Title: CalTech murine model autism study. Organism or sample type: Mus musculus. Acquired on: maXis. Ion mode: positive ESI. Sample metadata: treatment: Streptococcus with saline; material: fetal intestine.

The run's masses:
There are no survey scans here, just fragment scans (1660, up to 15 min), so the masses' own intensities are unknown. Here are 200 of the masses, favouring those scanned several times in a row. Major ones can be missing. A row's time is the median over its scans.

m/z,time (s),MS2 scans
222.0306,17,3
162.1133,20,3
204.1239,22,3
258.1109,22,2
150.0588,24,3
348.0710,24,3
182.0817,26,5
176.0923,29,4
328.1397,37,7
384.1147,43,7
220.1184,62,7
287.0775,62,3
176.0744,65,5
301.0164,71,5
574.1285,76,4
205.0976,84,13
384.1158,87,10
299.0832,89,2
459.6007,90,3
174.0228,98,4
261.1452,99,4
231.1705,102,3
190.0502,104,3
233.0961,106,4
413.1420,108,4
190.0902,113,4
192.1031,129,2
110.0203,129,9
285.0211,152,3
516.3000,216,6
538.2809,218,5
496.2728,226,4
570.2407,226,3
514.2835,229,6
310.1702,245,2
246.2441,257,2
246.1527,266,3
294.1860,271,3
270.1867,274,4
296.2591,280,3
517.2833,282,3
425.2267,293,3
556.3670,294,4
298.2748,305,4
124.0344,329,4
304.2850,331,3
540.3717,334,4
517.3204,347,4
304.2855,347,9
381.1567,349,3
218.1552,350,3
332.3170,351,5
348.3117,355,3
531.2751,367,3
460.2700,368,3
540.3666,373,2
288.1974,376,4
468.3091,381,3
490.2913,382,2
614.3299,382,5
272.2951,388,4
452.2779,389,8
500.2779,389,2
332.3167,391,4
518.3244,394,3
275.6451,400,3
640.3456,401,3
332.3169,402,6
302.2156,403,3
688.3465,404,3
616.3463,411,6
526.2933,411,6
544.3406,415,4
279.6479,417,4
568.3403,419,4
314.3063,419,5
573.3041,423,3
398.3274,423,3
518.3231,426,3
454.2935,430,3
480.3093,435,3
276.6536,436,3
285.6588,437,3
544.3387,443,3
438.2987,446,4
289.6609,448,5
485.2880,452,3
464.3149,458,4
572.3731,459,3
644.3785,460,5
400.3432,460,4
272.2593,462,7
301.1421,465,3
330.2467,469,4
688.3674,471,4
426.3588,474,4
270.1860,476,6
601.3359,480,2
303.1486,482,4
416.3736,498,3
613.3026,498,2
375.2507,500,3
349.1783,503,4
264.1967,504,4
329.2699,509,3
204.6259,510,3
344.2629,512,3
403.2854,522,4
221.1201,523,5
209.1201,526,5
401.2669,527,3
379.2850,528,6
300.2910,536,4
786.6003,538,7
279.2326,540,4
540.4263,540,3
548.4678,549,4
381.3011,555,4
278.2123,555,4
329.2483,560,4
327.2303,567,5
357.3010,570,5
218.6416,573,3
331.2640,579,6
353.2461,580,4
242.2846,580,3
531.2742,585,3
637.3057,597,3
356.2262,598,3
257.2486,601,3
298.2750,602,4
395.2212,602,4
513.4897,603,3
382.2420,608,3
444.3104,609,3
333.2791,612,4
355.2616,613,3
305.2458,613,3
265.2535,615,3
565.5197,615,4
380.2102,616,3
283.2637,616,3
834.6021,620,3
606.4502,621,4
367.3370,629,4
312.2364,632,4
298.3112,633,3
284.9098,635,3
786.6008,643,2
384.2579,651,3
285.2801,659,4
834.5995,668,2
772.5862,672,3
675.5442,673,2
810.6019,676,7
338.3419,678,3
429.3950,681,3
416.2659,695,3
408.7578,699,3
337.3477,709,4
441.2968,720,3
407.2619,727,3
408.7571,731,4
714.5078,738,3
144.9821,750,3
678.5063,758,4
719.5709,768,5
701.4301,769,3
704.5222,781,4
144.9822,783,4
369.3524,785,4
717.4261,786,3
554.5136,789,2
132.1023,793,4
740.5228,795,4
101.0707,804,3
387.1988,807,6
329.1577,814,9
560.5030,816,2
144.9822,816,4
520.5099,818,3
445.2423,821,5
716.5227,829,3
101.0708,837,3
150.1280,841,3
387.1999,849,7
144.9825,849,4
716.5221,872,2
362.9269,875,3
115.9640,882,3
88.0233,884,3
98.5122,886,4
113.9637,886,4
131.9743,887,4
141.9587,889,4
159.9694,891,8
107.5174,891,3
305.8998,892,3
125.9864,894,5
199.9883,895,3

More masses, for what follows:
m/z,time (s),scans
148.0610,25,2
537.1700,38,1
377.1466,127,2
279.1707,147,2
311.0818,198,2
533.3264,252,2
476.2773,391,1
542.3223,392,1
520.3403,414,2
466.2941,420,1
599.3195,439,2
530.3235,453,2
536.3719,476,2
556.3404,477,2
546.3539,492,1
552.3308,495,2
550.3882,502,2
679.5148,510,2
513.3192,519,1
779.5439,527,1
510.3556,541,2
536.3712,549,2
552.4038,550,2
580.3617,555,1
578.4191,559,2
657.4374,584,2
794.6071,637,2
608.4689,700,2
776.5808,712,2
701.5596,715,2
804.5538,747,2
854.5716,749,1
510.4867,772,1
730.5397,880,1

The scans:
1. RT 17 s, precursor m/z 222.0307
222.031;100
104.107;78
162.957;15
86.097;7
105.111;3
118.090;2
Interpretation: Likely Phosphocholine, C[N+](C)(C)CCOP(=O)([O-])O (C5H14NO4P, [M+K]+). Likely class: Organic phosphoric acids and derivatives.
Fragment ions: m/z 222.031 C5H14KNO4P+ precursor; m/z 162.957 C2H5KO4P+ (C3H9N lost); m/z 104.107 C5H14NO+ choline; m/z 86.097 C5H12N+
Possible structures for C5H14NO4P [M+K]+ (probability): Phosphocholine, C[N+](C)(C)CCOP(=O)([O-])O (0.78); none of these (0.22)

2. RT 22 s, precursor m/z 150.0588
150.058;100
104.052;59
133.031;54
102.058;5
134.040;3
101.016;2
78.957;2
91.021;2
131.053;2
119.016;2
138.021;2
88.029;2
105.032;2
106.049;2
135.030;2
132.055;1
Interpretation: Methionine, CSCCC(N)C(=O)O; C5H11NO2S, [M+H]+. No standard was run. Likely class: Carboxylic acids and derivatives.
Fragment ions: m/z 150.058 C5H12NO2S+ precursor; m/z 133.031 C5H9O2S+ (NH3 lost); m/z 104.052 C4H10NS+ (CH2O2 lost)
Possible structures for C5H11NO2S [M+H]+ (probability): Methionine, CSCCC(N)C(=O)O (0.90); none of these (0.10)

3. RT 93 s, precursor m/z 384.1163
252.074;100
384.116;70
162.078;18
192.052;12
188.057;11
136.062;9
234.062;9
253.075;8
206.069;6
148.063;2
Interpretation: Neutral formula C14H17N5O8 ([M+H]+); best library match S-N6-succinyladenosine, SMILES O=C(O)CC(Nc1ncnc2c1ncn2C1OC(CO)C(O)C1O)C(=O)O. Class: Nucleosides, nucleotides, and analogues / Purine nucleosides.
Fragment ions: m/z 384.116 C14H18N5O8+ precursor; m/z 252.074 C9H10N5O4+ from *n1cnc2c(NC(CC(=O)O)C(=O)O)ncnc21; m/z 206.069 C8H8N5O2+; m/z 192.052 C7H6N5O2+; m/z 162.078 C7H8N5+; m/z 148.063 C6H6N5+; m/z 136.062 C5H6N5+ protonated adenine

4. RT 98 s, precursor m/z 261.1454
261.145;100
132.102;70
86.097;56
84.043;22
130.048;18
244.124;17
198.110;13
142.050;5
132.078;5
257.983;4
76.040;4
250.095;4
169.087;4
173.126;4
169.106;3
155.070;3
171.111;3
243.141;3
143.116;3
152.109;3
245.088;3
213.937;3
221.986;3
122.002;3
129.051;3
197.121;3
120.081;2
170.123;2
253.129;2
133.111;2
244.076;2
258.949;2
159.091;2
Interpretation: Level 2: gamma-Glutamylleucine | C11H20N2O5 | [M+H]+ | CC(C)CC(N=C(O)CCC(N)C(=O)O)C(=O)O A positional isomer or stereoisomer could give the same spectrum. Compound class: Organic acids and derivatives / Carboxylic acids and derivatives.
Fragment ions: m/z 261.145 C11H21N2O5+ precursor; m/z 169.087 C9H13O3+ (C2H8N2O2 lost); m/z 142.050 C6H8NO3+; m/z 132.102 C6H14NO2+; m/z 86.097 C5H12N+

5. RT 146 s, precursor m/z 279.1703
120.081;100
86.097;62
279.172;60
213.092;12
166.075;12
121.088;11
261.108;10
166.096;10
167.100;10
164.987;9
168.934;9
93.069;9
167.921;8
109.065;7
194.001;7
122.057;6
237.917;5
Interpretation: [M+H]+ of C15H22N2O3; a weak lead is H-Ile-Phe, CCC(C)C(N)C(=O)NC(Cc1ccccc1)C(=O)O or something close to it. Likely class: Carboxylic acids and derivatives. A better scan would help confirm this.
Fragment ions: m/z 279.172 C15H23N2O3+ precursor; m/z 166.075 C8H10N2O2+•; m/z 121.088 C8H11N+•; m/z 120.081 C8H10N+; m/z 109.065 C7H9O+; m/z 93.069 C7H9+; m/z 86.097 C5H12N+
Possible structures for C15H22N2O3 [M+H]+ (probability): H-Ile-Phe, CCC(C)C(N)C(=O)NC(Cc1ccccc1)C(=O)O (0.26); H-Leu-Phe-OH, CC(C)CC(N)C(=O)NC(Cc1ccccc1)C(=O)O (0.16); none of these (0.58)

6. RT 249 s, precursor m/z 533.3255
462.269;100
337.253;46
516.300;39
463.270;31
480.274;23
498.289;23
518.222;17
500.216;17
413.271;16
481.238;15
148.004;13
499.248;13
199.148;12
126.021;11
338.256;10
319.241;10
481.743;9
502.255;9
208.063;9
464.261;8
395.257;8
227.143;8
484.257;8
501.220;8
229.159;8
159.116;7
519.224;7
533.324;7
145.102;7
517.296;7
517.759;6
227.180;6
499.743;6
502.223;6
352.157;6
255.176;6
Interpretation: [M+NH4]+ of C26H45NO7S; probably Taurocholic acid, CC(CCC(=O)NCCS(=O)(=O)O)C1CCC2C3C(O)CC4CC(O)CCC4(C)C3CC(O)C12C or a near isomer. Likely class: Steroids and steroid derivatives.
Fragment ions: m/z 533.324 C26H49N2O7S+ precursor; m/z 517.296 C25H45N2O7S+ (CH4 lost); m/z 516.300 C26H46NO7S+ (NH3 lost); m/z 498.289 C26H44NO6S+ (H2O + NH3 lost); m/z 462.269 C26H40NO4S+; m/z 413.271 C23H41O4S+; m/z 395.257 C18H39N2O5S+; m/z 319.241 C16H35N2O2S+; m/z 255.176 C18H23O+; m/z 229.159 C16H21O+; m/z 227.180 C17H23+; m/z 227.143 C16H19O+; m/z 199.148 C15H19+; m/z 145.102 C11H13+
Possible structures for C26H45NO7S [M+NH4]+ (probability): Taurocholic acid, CC(CCC(=O)NCCS(=O)(=O)O)C1CCC2C3C(O)CC4CC(O)CCC4(C)C3CC(O)C12C (0.21); CC(CCC(=O)NCCS(=O)(=O)O)C1CCC2C3(O)CCC4CC(O)CCC4(C)C3CC(O)C12C (0.09); CC(CCC(=O)NCCS(=O)(=O)O)C1CCC2C3C(O)CC4CC(O)CCC4(C)C3(O)CCC12C (0.05); CC1CC(O)CC2CC(O)C3C(CC(O)C4(C)C(C(C)CCC(=O)NCCS(=O)(=O)O)CCC34)C12 (0.05); CC(CCC(=O)NCCS(=O)(=O)O)C1C(O)CC2C3C(O)CC4CC(O)CCC4(C)C3CCC21C (0.04); none of these (0.56)

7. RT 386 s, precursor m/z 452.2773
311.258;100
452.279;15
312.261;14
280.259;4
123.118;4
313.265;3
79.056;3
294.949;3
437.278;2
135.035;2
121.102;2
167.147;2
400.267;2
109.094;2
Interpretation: [M+H]+ of LPE 16:1, C21H42NO7P (rule-based lipid annotation).
Fragment ions: m/z 452.279 C21H43NO7P+ precursor; m/z 311.258 C19H35O3+

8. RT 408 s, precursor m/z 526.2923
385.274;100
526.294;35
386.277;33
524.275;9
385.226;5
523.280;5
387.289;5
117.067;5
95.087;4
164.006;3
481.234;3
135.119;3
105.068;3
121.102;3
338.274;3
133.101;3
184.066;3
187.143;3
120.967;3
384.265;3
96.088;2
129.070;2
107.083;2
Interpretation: Fragments are those of a lysophosphatidylethanolamine. Mass fits LPE 22:6, C27H44NO7P, as [M+H]+.
Fragment ions: m/z 526.294 C27H45NO7P+ precursor; m/z 387.289 C25H39O3+; m/z 385.274 C25H37O3+

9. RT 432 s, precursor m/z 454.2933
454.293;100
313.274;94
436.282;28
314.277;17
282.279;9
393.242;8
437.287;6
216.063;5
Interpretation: Fragments are those of a lysophosphatidylethanolamine. Mass fits LPE 16:0, C21H44NO7P, as [M+H]+.
Fragment ions: m/z 454.293 C21H45NO7P+ precursor; m/z 436.282 C21H43NO6P+ (H2O lost); m/z 393.242 C19H38O6P+ (C2H7NO lost); m/z 313.274 C19H37O3+; m/z 282.279 C18H36NO+; m/z 216.063 C5H15NO6P+

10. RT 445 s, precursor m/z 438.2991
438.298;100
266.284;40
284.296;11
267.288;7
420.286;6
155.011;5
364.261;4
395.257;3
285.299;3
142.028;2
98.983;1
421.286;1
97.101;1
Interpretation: LPE O-16:1, C21H44NO6P, [M+H]+ (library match). Compound class: ether lysophosphatidylethanolamine.
Fragment ions: m/z 438.298 C21H45NO6P+ precursor; m/z 364.261 C18H39NO4P+ (C3H6O2 lost); m/z 284.296 C18H38NO+; m/z 266.284 C18H36N+; m/z 155.011 C3H8O5P+; m/z 97.101 C7H13+

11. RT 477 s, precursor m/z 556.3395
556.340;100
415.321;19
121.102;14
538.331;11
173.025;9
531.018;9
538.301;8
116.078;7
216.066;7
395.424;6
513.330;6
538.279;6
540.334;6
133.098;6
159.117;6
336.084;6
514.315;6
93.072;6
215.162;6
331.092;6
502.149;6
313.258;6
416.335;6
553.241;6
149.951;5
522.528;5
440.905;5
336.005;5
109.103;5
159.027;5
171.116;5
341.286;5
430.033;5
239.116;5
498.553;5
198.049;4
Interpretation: LPE 24:5, C29H50NO7P, [M+H]+; lysophosphatidylethanolamine by its class-specific fragments.
Fragment ions: m/z 556.340 C29H51NO7P+ precursor; m/z 538.331 C29H49NO6P+ (H2O lost); m/z 415.321 C27H43O3+; m/z 341.286 C24H37O+; m/z 239.116 C12H17NO4+•; m/z 216.066 C12H10NO3+; m/z 159.117 C12H15+; m/z 121.102 C9H13+

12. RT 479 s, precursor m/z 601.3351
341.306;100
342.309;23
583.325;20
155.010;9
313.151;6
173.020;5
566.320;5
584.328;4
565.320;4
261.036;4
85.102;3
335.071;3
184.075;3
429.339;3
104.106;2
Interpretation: Likely the lipid LPI 18:0 (C27H53O12P, [M+H]+). A better scan would help confirm this.
Fragment ions: m/z 583.325 C27H52O11P+ (H2O lost); m/z 341.306 C21H41O3+; m/z 313.151 C12H25O9+

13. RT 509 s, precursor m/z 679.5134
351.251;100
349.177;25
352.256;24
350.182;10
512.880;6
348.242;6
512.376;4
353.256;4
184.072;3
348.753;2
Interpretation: A weak lead: MG 16:1, C19H36O4, [2M+Na]+. This ion alone may not settle the call.
Fragment ions: m/z 353.256 C17H37O7+; m/z 351.251 C19H36NaO4+

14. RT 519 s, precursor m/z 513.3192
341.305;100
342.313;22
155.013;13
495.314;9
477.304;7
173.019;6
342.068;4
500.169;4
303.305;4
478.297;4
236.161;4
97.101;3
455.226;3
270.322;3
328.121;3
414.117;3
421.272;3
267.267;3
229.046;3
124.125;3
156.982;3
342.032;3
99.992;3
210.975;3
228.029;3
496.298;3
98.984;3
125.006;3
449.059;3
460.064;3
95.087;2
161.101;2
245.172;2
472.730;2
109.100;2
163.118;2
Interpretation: A weak lead: LPG 18:0, C24H49O9P, [M+H]+. A better scan would help confirm this.
Fragment ions: m/z 341.305 C21H41O3+

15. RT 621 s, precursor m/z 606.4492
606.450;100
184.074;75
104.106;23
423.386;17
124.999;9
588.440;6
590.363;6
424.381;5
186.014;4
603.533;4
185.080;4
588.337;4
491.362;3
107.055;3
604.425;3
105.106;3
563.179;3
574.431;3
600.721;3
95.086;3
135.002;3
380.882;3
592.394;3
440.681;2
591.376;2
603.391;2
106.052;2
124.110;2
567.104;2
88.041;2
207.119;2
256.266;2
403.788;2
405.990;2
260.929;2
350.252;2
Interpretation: Lipid: LPC 24:1 (C32H64NO7P, [M+H]+).
Fragment ions: m/z 606.450 C32H65NO7P+ precursor; m/z 588.440 C32H63NO6P+ (H2O lost); m/z 424.381 C26H50NO3+; m/z 423.386 C27H51O3+; m/z 184.074 C5H15NO4P+; m/z 104.106 C5H14NO+

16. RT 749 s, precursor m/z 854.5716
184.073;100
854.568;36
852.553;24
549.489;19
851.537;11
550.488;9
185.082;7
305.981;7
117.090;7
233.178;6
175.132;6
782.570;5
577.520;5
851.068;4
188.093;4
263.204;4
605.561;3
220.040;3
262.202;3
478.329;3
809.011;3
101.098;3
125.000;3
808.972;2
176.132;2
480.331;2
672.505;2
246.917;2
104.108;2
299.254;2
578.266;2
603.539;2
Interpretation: phosphatidylcholine; PC 42:10; C50H80NO8P; [M+H]+. Sum composition; the individual chains are not resolved.
Fragment ions: m/z 854.568 C50H81NO8P+ precursor; m/z 577.520 C37H69O4+; m/z 549.489 C35H65O4+; m/z 185.082 C9H13O4+; m/z 184.073 C5H15NO4P+; m/z 175.132 C9H19O3+

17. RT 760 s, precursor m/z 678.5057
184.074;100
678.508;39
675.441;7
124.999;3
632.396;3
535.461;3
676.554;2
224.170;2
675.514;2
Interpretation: [M+H]+ of PC 28:0, C36H72NO8P (rule-based lipid annotation).
Fragment ions: m/z 678.508 C36H73NO8P+ precursor; m/z 184.074 C5H15NO4P+

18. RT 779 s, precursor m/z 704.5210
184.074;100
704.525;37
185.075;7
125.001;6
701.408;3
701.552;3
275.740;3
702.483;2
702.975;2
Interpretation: Fragments are those of a phosphatidylcholine. Mass fits PC 30:1, C38H74NO8P, as [M+H]+. Sum composition; the individual chains are not resolved.
Fragment ions: m/z 704.525 C38H75NO8P+ precursor; m/z 184.074 C5H15NO4P+

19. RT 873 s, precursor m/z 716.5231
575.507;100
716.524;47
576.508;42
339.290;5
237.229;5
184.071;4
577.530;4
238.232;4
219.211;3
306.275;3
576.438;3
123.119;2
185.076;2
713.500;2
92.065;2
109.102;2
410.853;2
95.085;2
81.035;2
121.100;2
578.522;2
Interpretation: PE 34:2, C39H74NO8P, [M+H]+; phosphatidylethanolamine by its class-specific fragments.
Fragment ions: m/z 716.524 C39H75NO8P+ precursor; m/z 575.507 C37H67O4+; m/z 339.290 C21H39O3+

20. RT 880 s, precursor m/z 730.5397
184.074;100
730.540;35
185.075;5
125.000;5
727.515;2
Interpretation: Level 3: PC 32:2 | C40H76NO8P | [M+H]+.
Fragment ions: m/z 730.540 C40H77NO8P+ precursor; m/z 184.074 C5H15NO4P+; m/z 125.000 C2H6O4P+

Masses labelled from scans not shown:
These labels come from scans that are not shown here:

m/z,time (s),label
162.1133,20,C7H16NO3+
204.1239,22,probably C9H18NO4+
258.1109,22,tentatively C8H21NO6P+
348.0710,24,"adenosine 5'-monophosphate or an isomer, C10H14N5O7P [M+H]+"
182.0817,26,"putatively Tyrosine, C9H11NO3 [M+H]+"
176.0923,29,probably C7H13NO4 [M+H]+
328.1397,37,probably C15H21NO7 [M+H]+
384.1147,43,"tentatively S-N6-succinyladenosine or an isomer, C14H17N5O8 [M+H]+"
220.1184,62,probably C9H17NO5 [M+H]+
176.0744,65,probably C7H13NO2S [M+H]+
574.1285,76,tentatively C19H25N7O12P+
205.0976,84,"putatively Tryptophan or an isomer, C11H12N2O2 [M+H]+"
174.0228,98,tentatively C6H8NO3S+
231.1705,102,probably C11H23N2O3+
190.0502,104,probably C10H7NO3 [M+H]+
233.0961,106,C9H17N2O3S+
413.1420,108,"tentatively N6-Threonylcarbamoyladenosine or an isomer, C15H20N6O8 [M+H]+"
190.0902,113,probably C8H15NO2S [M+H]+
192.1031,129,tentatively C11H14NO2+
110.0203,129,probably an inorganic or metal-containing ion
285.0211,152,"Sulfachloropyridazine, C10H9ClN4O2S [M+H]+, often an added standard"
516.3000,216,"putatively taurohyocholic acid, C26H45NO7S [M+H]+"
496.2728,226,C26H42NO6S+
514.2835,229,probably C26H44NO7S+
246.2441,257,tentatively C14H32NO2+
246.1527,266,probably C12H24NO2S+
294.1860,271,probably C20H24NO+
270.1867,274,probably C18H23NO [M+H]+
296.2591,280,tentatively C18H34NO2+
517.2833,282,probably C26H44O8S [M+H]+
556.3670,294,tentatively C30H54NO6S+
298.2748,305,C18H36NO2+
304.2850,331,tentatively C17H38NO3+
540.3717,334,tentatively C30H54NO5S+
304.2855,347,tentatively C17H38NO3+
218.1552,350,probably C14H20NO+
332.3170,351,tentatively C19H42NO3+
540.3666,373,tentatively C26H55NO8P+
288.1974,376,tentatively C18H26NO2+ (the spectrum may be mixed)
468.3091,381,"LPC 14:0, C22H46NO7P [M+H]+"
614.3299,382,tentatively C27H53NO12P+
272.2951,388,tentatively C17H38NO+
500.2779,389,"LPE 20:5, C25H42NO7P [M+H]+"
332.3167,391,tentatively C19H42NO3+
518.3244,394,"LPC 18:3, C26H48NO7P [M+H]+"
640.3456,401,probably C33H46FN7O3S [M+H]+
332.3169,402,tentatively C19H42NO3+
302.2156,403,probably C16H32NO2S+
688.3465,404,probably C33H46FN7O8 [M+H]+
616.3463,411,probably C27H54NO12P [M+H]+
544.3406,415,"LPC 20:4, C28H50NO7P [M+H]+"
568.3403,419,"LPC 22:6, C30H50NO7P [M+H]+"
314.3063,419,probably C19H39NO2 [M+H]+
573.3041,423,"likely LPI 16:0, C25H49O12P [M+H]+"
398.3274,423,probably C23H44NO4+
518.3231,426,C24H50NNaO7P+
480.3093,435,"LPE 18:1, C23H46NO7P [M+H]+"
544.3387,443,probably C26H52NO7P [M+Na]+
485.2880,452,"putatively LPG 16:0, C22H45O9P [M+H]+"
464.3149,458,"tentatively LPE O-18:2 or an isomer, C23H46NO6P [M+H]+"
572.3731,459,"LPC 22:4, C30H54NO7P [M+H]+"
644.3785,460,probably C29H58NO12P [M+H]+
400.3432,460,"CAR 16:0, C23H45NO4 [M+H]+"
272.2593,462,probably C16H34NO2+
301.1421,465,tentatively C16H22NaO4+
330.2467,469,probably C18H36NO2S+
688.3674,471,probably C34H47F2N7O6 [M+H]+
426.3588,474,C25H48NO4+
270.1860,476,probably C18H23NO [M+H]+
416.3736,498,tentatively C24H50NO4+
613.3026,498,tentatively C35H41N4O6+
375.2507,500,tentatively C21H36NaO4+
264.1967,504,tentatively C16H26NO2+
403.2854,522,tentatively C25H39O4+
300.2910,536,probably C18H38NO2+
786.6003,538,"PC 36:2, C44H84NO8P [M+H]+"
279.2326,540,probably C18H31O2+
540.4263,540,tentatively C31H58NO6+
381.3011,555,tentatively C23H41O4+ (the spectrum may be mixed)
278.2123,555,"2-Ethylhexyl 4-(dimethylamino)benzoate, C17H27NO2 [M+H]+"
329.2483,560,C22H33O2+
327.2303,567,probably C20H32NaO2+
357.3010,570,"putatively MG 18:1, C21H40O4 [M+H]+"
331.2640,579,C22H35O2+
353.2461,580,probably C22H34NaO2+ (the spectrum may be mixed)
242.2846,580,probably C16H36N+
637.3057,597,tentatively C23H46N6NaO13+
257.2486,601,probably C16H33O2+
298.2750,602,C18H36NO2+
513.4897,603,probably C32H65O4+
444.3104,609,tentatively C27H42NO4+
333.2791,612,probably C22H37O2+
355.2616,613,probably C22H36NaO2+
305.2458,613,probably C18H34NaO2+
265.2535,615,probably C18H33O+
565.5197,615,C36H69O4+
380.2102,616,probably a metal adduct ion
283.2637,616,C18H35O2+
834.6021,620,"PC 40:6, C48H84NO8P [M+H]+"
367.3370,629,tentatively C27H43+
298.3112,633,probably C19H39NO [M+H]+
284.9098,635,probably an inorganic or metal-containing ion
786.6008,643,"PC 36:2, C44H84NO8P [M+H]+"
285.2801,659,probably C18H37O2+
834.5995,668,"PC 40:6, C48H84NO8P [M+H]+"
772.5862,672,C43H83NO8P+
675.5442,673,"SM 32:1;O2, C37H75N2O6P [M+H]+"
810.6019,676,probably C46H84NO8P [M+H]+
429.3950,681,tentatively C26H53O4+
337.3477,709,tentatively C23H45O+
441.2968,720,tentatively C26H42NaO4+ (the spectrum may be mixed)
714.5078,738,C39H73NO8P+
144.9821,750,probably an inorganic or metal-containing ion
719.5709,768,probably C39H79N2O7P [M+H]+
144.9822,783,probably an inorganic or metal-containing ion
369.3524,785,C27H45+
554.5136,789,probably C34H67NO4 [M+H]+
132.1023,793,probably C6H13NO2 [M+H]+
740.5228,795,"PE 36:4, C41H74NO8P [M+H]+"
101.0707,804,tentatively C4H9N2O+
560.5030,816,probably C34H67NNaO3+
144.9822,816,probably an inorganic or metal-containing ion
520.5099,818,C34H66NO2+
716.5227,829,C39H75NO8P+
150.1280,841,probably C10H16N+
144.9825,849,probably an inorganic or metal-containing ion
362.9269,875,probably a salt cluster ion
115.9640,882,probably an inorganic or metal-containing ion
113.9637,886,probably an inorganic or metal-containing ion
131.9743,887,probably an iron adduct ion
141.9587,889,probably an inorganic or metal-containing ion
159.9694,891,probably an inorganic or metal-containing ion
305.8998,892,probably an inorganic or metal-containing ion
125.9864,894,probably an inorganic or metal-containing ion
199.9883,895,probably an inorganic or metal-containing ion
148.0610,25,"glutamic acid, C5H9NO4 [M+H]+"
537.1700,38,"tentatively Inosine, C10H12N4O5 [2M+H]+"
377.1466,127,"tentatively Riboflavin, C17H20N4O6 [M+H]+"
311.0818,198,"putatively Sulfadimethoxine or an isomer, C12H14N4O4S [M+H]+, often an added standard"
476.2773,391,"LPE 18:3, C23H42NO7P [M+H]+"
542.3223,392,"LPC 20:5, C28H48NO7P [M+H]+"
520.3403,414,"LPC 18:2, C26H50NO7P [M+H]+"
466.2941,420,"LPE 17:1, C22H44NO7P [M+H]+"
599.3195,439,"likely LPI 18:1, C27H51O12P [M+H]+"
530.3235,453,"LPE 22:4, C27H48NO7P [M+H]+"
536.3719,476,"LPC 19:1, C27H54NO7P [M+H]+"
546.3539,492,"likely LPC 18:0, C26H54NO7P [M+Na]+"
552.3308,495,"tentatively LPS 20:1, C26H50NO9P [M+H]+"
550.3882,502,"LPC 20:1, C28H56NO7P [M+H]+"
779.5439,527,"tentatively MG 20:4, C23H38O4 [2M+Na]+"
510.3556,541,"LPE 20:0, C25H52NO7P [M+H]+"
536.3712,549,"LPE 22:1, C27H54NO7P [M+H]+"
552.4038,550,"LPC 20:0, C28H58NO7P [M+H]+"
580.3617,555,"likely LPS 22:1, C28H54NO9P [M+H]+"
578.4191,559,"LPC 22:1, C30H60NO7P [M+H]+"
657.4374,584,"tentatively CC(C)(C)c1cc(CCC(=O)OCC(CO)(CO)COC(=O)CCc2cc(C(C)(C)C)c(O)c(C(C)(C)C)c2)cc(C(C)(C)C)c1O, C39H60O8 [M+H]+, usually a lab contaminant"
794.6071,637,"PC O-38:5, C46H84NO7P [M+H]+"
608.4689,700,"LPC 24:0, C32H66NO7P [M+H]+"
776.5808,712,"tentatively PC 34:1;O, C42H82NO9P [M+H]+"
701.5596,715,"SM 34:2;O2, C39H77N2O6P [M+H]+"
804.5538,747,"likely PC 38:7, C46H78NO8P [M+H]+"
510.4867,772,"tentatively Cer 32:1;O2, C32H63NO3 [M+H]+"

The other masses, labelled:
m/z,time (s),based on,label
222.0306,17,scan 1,"likely Phosphocholine, C5H14NO4P [M+K]+"
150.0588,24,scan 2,"Methionine, C5H11NO2S [M+H]+"
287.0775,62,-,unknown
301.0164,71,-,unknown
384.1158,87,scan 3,"putatively S-N6-succinyladenosine, C14H17N5O8 [M+H]+"
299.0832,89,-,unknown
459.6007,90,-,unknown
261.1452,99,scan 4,"putatively gamma-Glutamylleucine or an isomer, C11H20N2O5 [M+H]+"
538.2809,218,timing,probably [M+Na]+ of the molecule that gives 516.3000 (putatively taurohyocholic acid)
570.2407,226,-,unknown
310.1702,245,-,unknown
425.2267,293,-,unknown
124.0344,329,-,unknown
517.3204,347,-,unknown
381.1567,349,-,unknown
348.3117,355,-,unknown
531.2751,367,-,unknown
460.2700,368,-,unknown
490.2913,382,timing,probably [M+Na]+ of the molecule that gives 468.3091 (LPC 14:0)
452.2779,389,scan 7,"LPE 16:1, C21H42NO7P [M+H]+"
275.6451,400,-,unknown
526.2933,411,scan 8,"LPE 22:6, C27H44NO7P [M+H]+"
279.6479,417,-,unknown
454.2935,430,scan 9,"LPE 16:0, C21H44NO7P [M+H]+"
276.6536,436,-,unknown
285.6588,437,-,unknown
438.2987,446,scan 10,"putatively LPE O-16:1, C21H44NO6P [M+H]+"
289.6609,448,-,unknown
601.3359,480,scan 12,"likely LPI 18:0, C27H53O12P [M+H]+"
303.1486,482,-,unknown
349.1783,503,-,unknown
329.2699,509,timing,probably [M+H]+ of the molecule that gives 679.5148 (tentatively MG 16:1)
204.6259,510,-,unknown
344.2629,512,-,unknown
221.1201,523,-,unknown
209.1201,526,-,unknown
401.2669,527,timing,probably [M+Na]+ of the molecule that gives 779.5439 (tentatively MG 20:4)
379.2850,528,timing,probably [M+H]+ of the molecule that gives 779.5439 (tentatively MG 20:4)
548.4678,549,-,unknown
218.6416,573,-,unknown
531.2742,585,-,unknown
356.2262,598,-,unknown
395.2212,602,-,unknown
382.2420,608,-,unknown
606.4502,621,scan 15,"LPC 24:1, C32H64NO7P [M+H]+"
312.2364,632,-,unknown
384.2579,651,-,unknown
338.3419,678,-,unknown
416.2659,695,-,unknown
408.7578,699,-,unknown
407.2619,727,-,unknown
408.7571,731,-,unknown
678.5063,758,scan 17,"PC 28:0, C36H72NO8P [M+H]+"
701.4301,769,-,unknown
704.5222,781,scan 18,"PC 30:1, C38H74NO8P [M+H]+"
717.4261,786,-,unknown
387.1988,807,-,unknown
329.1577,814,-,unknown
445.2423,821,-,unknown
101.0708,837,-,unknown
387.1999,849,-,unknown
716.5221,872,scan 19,"PE 34:2, C39H74NO8P [M+H]+"
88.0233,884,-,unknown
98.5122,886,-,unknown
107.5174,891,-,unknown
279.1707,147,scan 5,"tentatively H-Ile-Phe or an isomer, C15H22N2O3 [M+H]+"
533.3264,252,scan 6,"likely Taurocholic acid or an isomer, C26H45NO7S [M+NH4]+"
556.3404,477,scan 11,"LPE 24:5, C29H50NO7P [M+H]+"
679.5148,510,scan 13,"tentatively MG 16:1, C19H36O4 [2M+Na]+"
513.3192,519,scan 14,"tentatively LPG 18:0, C24H49O9P [M+H]+"
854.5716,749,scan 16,"PC 42:10, C50H80NO8P [M+H]+"
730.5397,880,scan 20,"PC 32:2, C40H76NO8P [M+H]+"

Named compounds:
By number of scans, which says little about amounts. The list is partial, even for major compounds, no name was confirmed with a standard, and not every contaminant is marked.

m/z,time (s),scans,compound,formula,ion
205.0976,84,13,putatively Tryptophan or an isomer,C11H12N2O2,[M+H]+
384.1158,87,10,putatively S-N6-succinyladenosine,C14H17N5O8,[M+H]+
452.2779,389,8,LPE 16:1,C21H42NO7P,[M+H]+
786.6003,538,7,PC 36:2,C44H84NO8P,[M+H]+
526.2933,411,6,LPE 22:6,C27H44NO7P,[M+H]+
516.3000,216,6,putatively taurohyocholic acid,C26H45NO7S,[M+H]+
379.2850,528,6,tentatively MG 20:4,C23H38O4,probably [M+H]+
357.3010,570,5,putatively MG 18:1,C21H40O4,[M+H]+
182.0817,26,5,putatively Tyrosine,C9H11NO3,[M+H]+
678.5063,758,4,PC 28:0,C36H72NO8P,[M+H]+
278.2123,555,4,2-Ethylhexyl 4-(dimethylamino)benzoate,C17H27NO2,[M+H]+
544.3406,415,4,LPC 20:4,C28H50NO7P,[M+H]+
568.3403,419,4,LPC 22:6,C30H50NO7P,[M+H]+
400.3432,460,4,CAR 16:0,C23H45NO4,[M+H]+
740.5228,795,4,PE 36:4,C41H74NO8P,[M+H]+
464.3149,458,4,tentatively LPE O-18:2 or an isomer,C23H46NO6P,[M+H]+
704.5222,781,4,PC 30:1,C38H74NO8P,[M+H]+
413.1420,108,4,tentatively N6-Threonylcarbamoyladenosine or an isomer,C15H20N6O8,[M+H]+
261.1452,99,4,putatively gamma-Glutamylleucine or an isomer,C11H20N2O5,[M+H]+
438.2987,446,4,putatively LPE O-16:1,C21H44NO6P,[M+H]+
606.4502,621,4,LPC 24:1,C32H64NO7P,[M+H]+
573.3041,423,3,likely LPI 16:0,C25H49O12P,[M+H]+
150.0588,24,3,Methionine,C5H11NO2S,[M+H]+
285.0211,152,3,"Sulfachloropyridazine, often an added standard",C10H9ClN4O2S,[M+H]+
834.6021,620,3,PC 40:6,C48H84NO8P,[M+H]+
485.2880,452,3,putatively LPG 16:0,C22H45O9P,[M+H]+
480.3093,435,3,LPE 18:1,C23H46NO7P,[M+H]+
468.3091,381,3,LPC 14:0,C22H46NO7P,[M+H]+
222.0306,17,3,likely Phosphocholine,C5H14NO4P,[M+K]+
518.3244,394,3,LPC 18:3,C26H48NO7P,[M+H]+
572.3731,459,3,LPC 22:4,C30H54NO7P,[M+H]+
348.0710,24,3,adenosine 5'-monophosphate or an isomer,C10H14N5O7P,[M+H]+
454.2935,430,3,LPE 16:0,C21H44NO7P,[M+H]+
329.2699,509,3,tentatively MG 16:1,C19H36O4,probably [M+H]+
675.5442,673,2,SM 32:1;O2,C37H75N2O6P,[M+H]+
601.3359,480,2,likely LPI 18:0,C27H53O12P,[M+H]+
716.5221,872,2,PE 34:2,C39H74NO8P,[M+H]+
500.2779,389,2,LPE 20:5,C25H42NO7P,[M+H]+
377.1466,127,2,tentatively Riboflavin,C17H20N4O6,[M+H]+
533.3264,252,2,likely Taurocholic acid or an isomer,C26H45NO7S,[M+NH4]+
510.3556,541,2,LPE 20:0,C25H52NO7P,[M+H]+
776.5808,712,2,tentatively PC 34:1;O,C42H82NO9P,[M+H]+
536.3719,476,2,LPC 19:1,C27H54NO7P,[M+H]+
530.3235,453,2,LPE 22:4,C27H48NO7P,[M+H]+
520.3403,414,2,LPC 18:2,C26H50NO7P,[M+H]+
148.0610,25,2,glutamic acid,C5H9NO4,[M+H]+
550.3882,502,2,LPC 20:1,C28H56NO7P,[M+H]+
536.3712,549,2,LPE 22:1,C27H54NO7P,[M+H]+
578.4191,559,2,LPC 22:1,C30H60NO7P,[M+H]+
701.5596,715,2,SM 34:2;O2,C39H77N2O6P,[M+H]+
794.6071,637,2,PC O-38:5,C46H84NO7P,[M+H]+
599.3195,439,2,likely LPI 18:1,C27H51O12P,[M+H]+
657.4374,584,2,"tentatively CC(C)(C)c1cc(CCC(=O)OCC(CO)(CO)COC(=O)CCc2cc(C(C)(C)C)c(O)c(C(C)(C)C)c2)cc(C(C)(C)C)c1O, usually a lab contaminant",C39H60O8,[M+H]+
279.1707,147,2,tentatively H-Ile-Phe or an isomer,C15H22N2O3,[M+H]+
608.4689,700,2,LPC 24:0,C32H66NO7P,[M+H]+
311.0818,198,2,"putatively Sulfadimethoxine or an isomer, often an added standard",C12H14N4O4S,[M+H]+
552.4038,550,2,LPC 20:0,C28H58NO7P,[M+H]+
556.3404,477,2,LPE 24:5,C29H50NO7P,[M+H]+
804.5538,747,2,likely PC 38:7,C46H78NO8P,[M+H]+
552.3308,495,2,tentatively LPS 20:1,C26H50NO9P,[M+H]+
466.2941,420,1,LPE 17:1,C22H44NO7P,[M+H]+
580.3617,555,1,likely LPS 22:1,C28H54NO9P,[M+H]+
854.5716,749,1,PC 42:10,C50H80NO8P,[M+H]+
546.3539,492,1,likely LPC 18:0,C26H54NO7P,[M+Na]+
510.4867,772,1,tentatively Cer 32:1;O2,C32H63NO3,[M+H]+
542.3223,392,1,LPC 20:5,C28H48NO7P,[M+H]+
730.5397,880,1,PC 32:2,C40H76NO8P,[M+H]+
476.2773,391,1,LPE 18:3,C23H42NO7P,[M+H]+
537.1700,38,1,tentatively Inosine,C10H12N4O5,[2M+H]+
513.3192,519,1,tentatively LPG 18:0,C24H49O9P,[M+H]+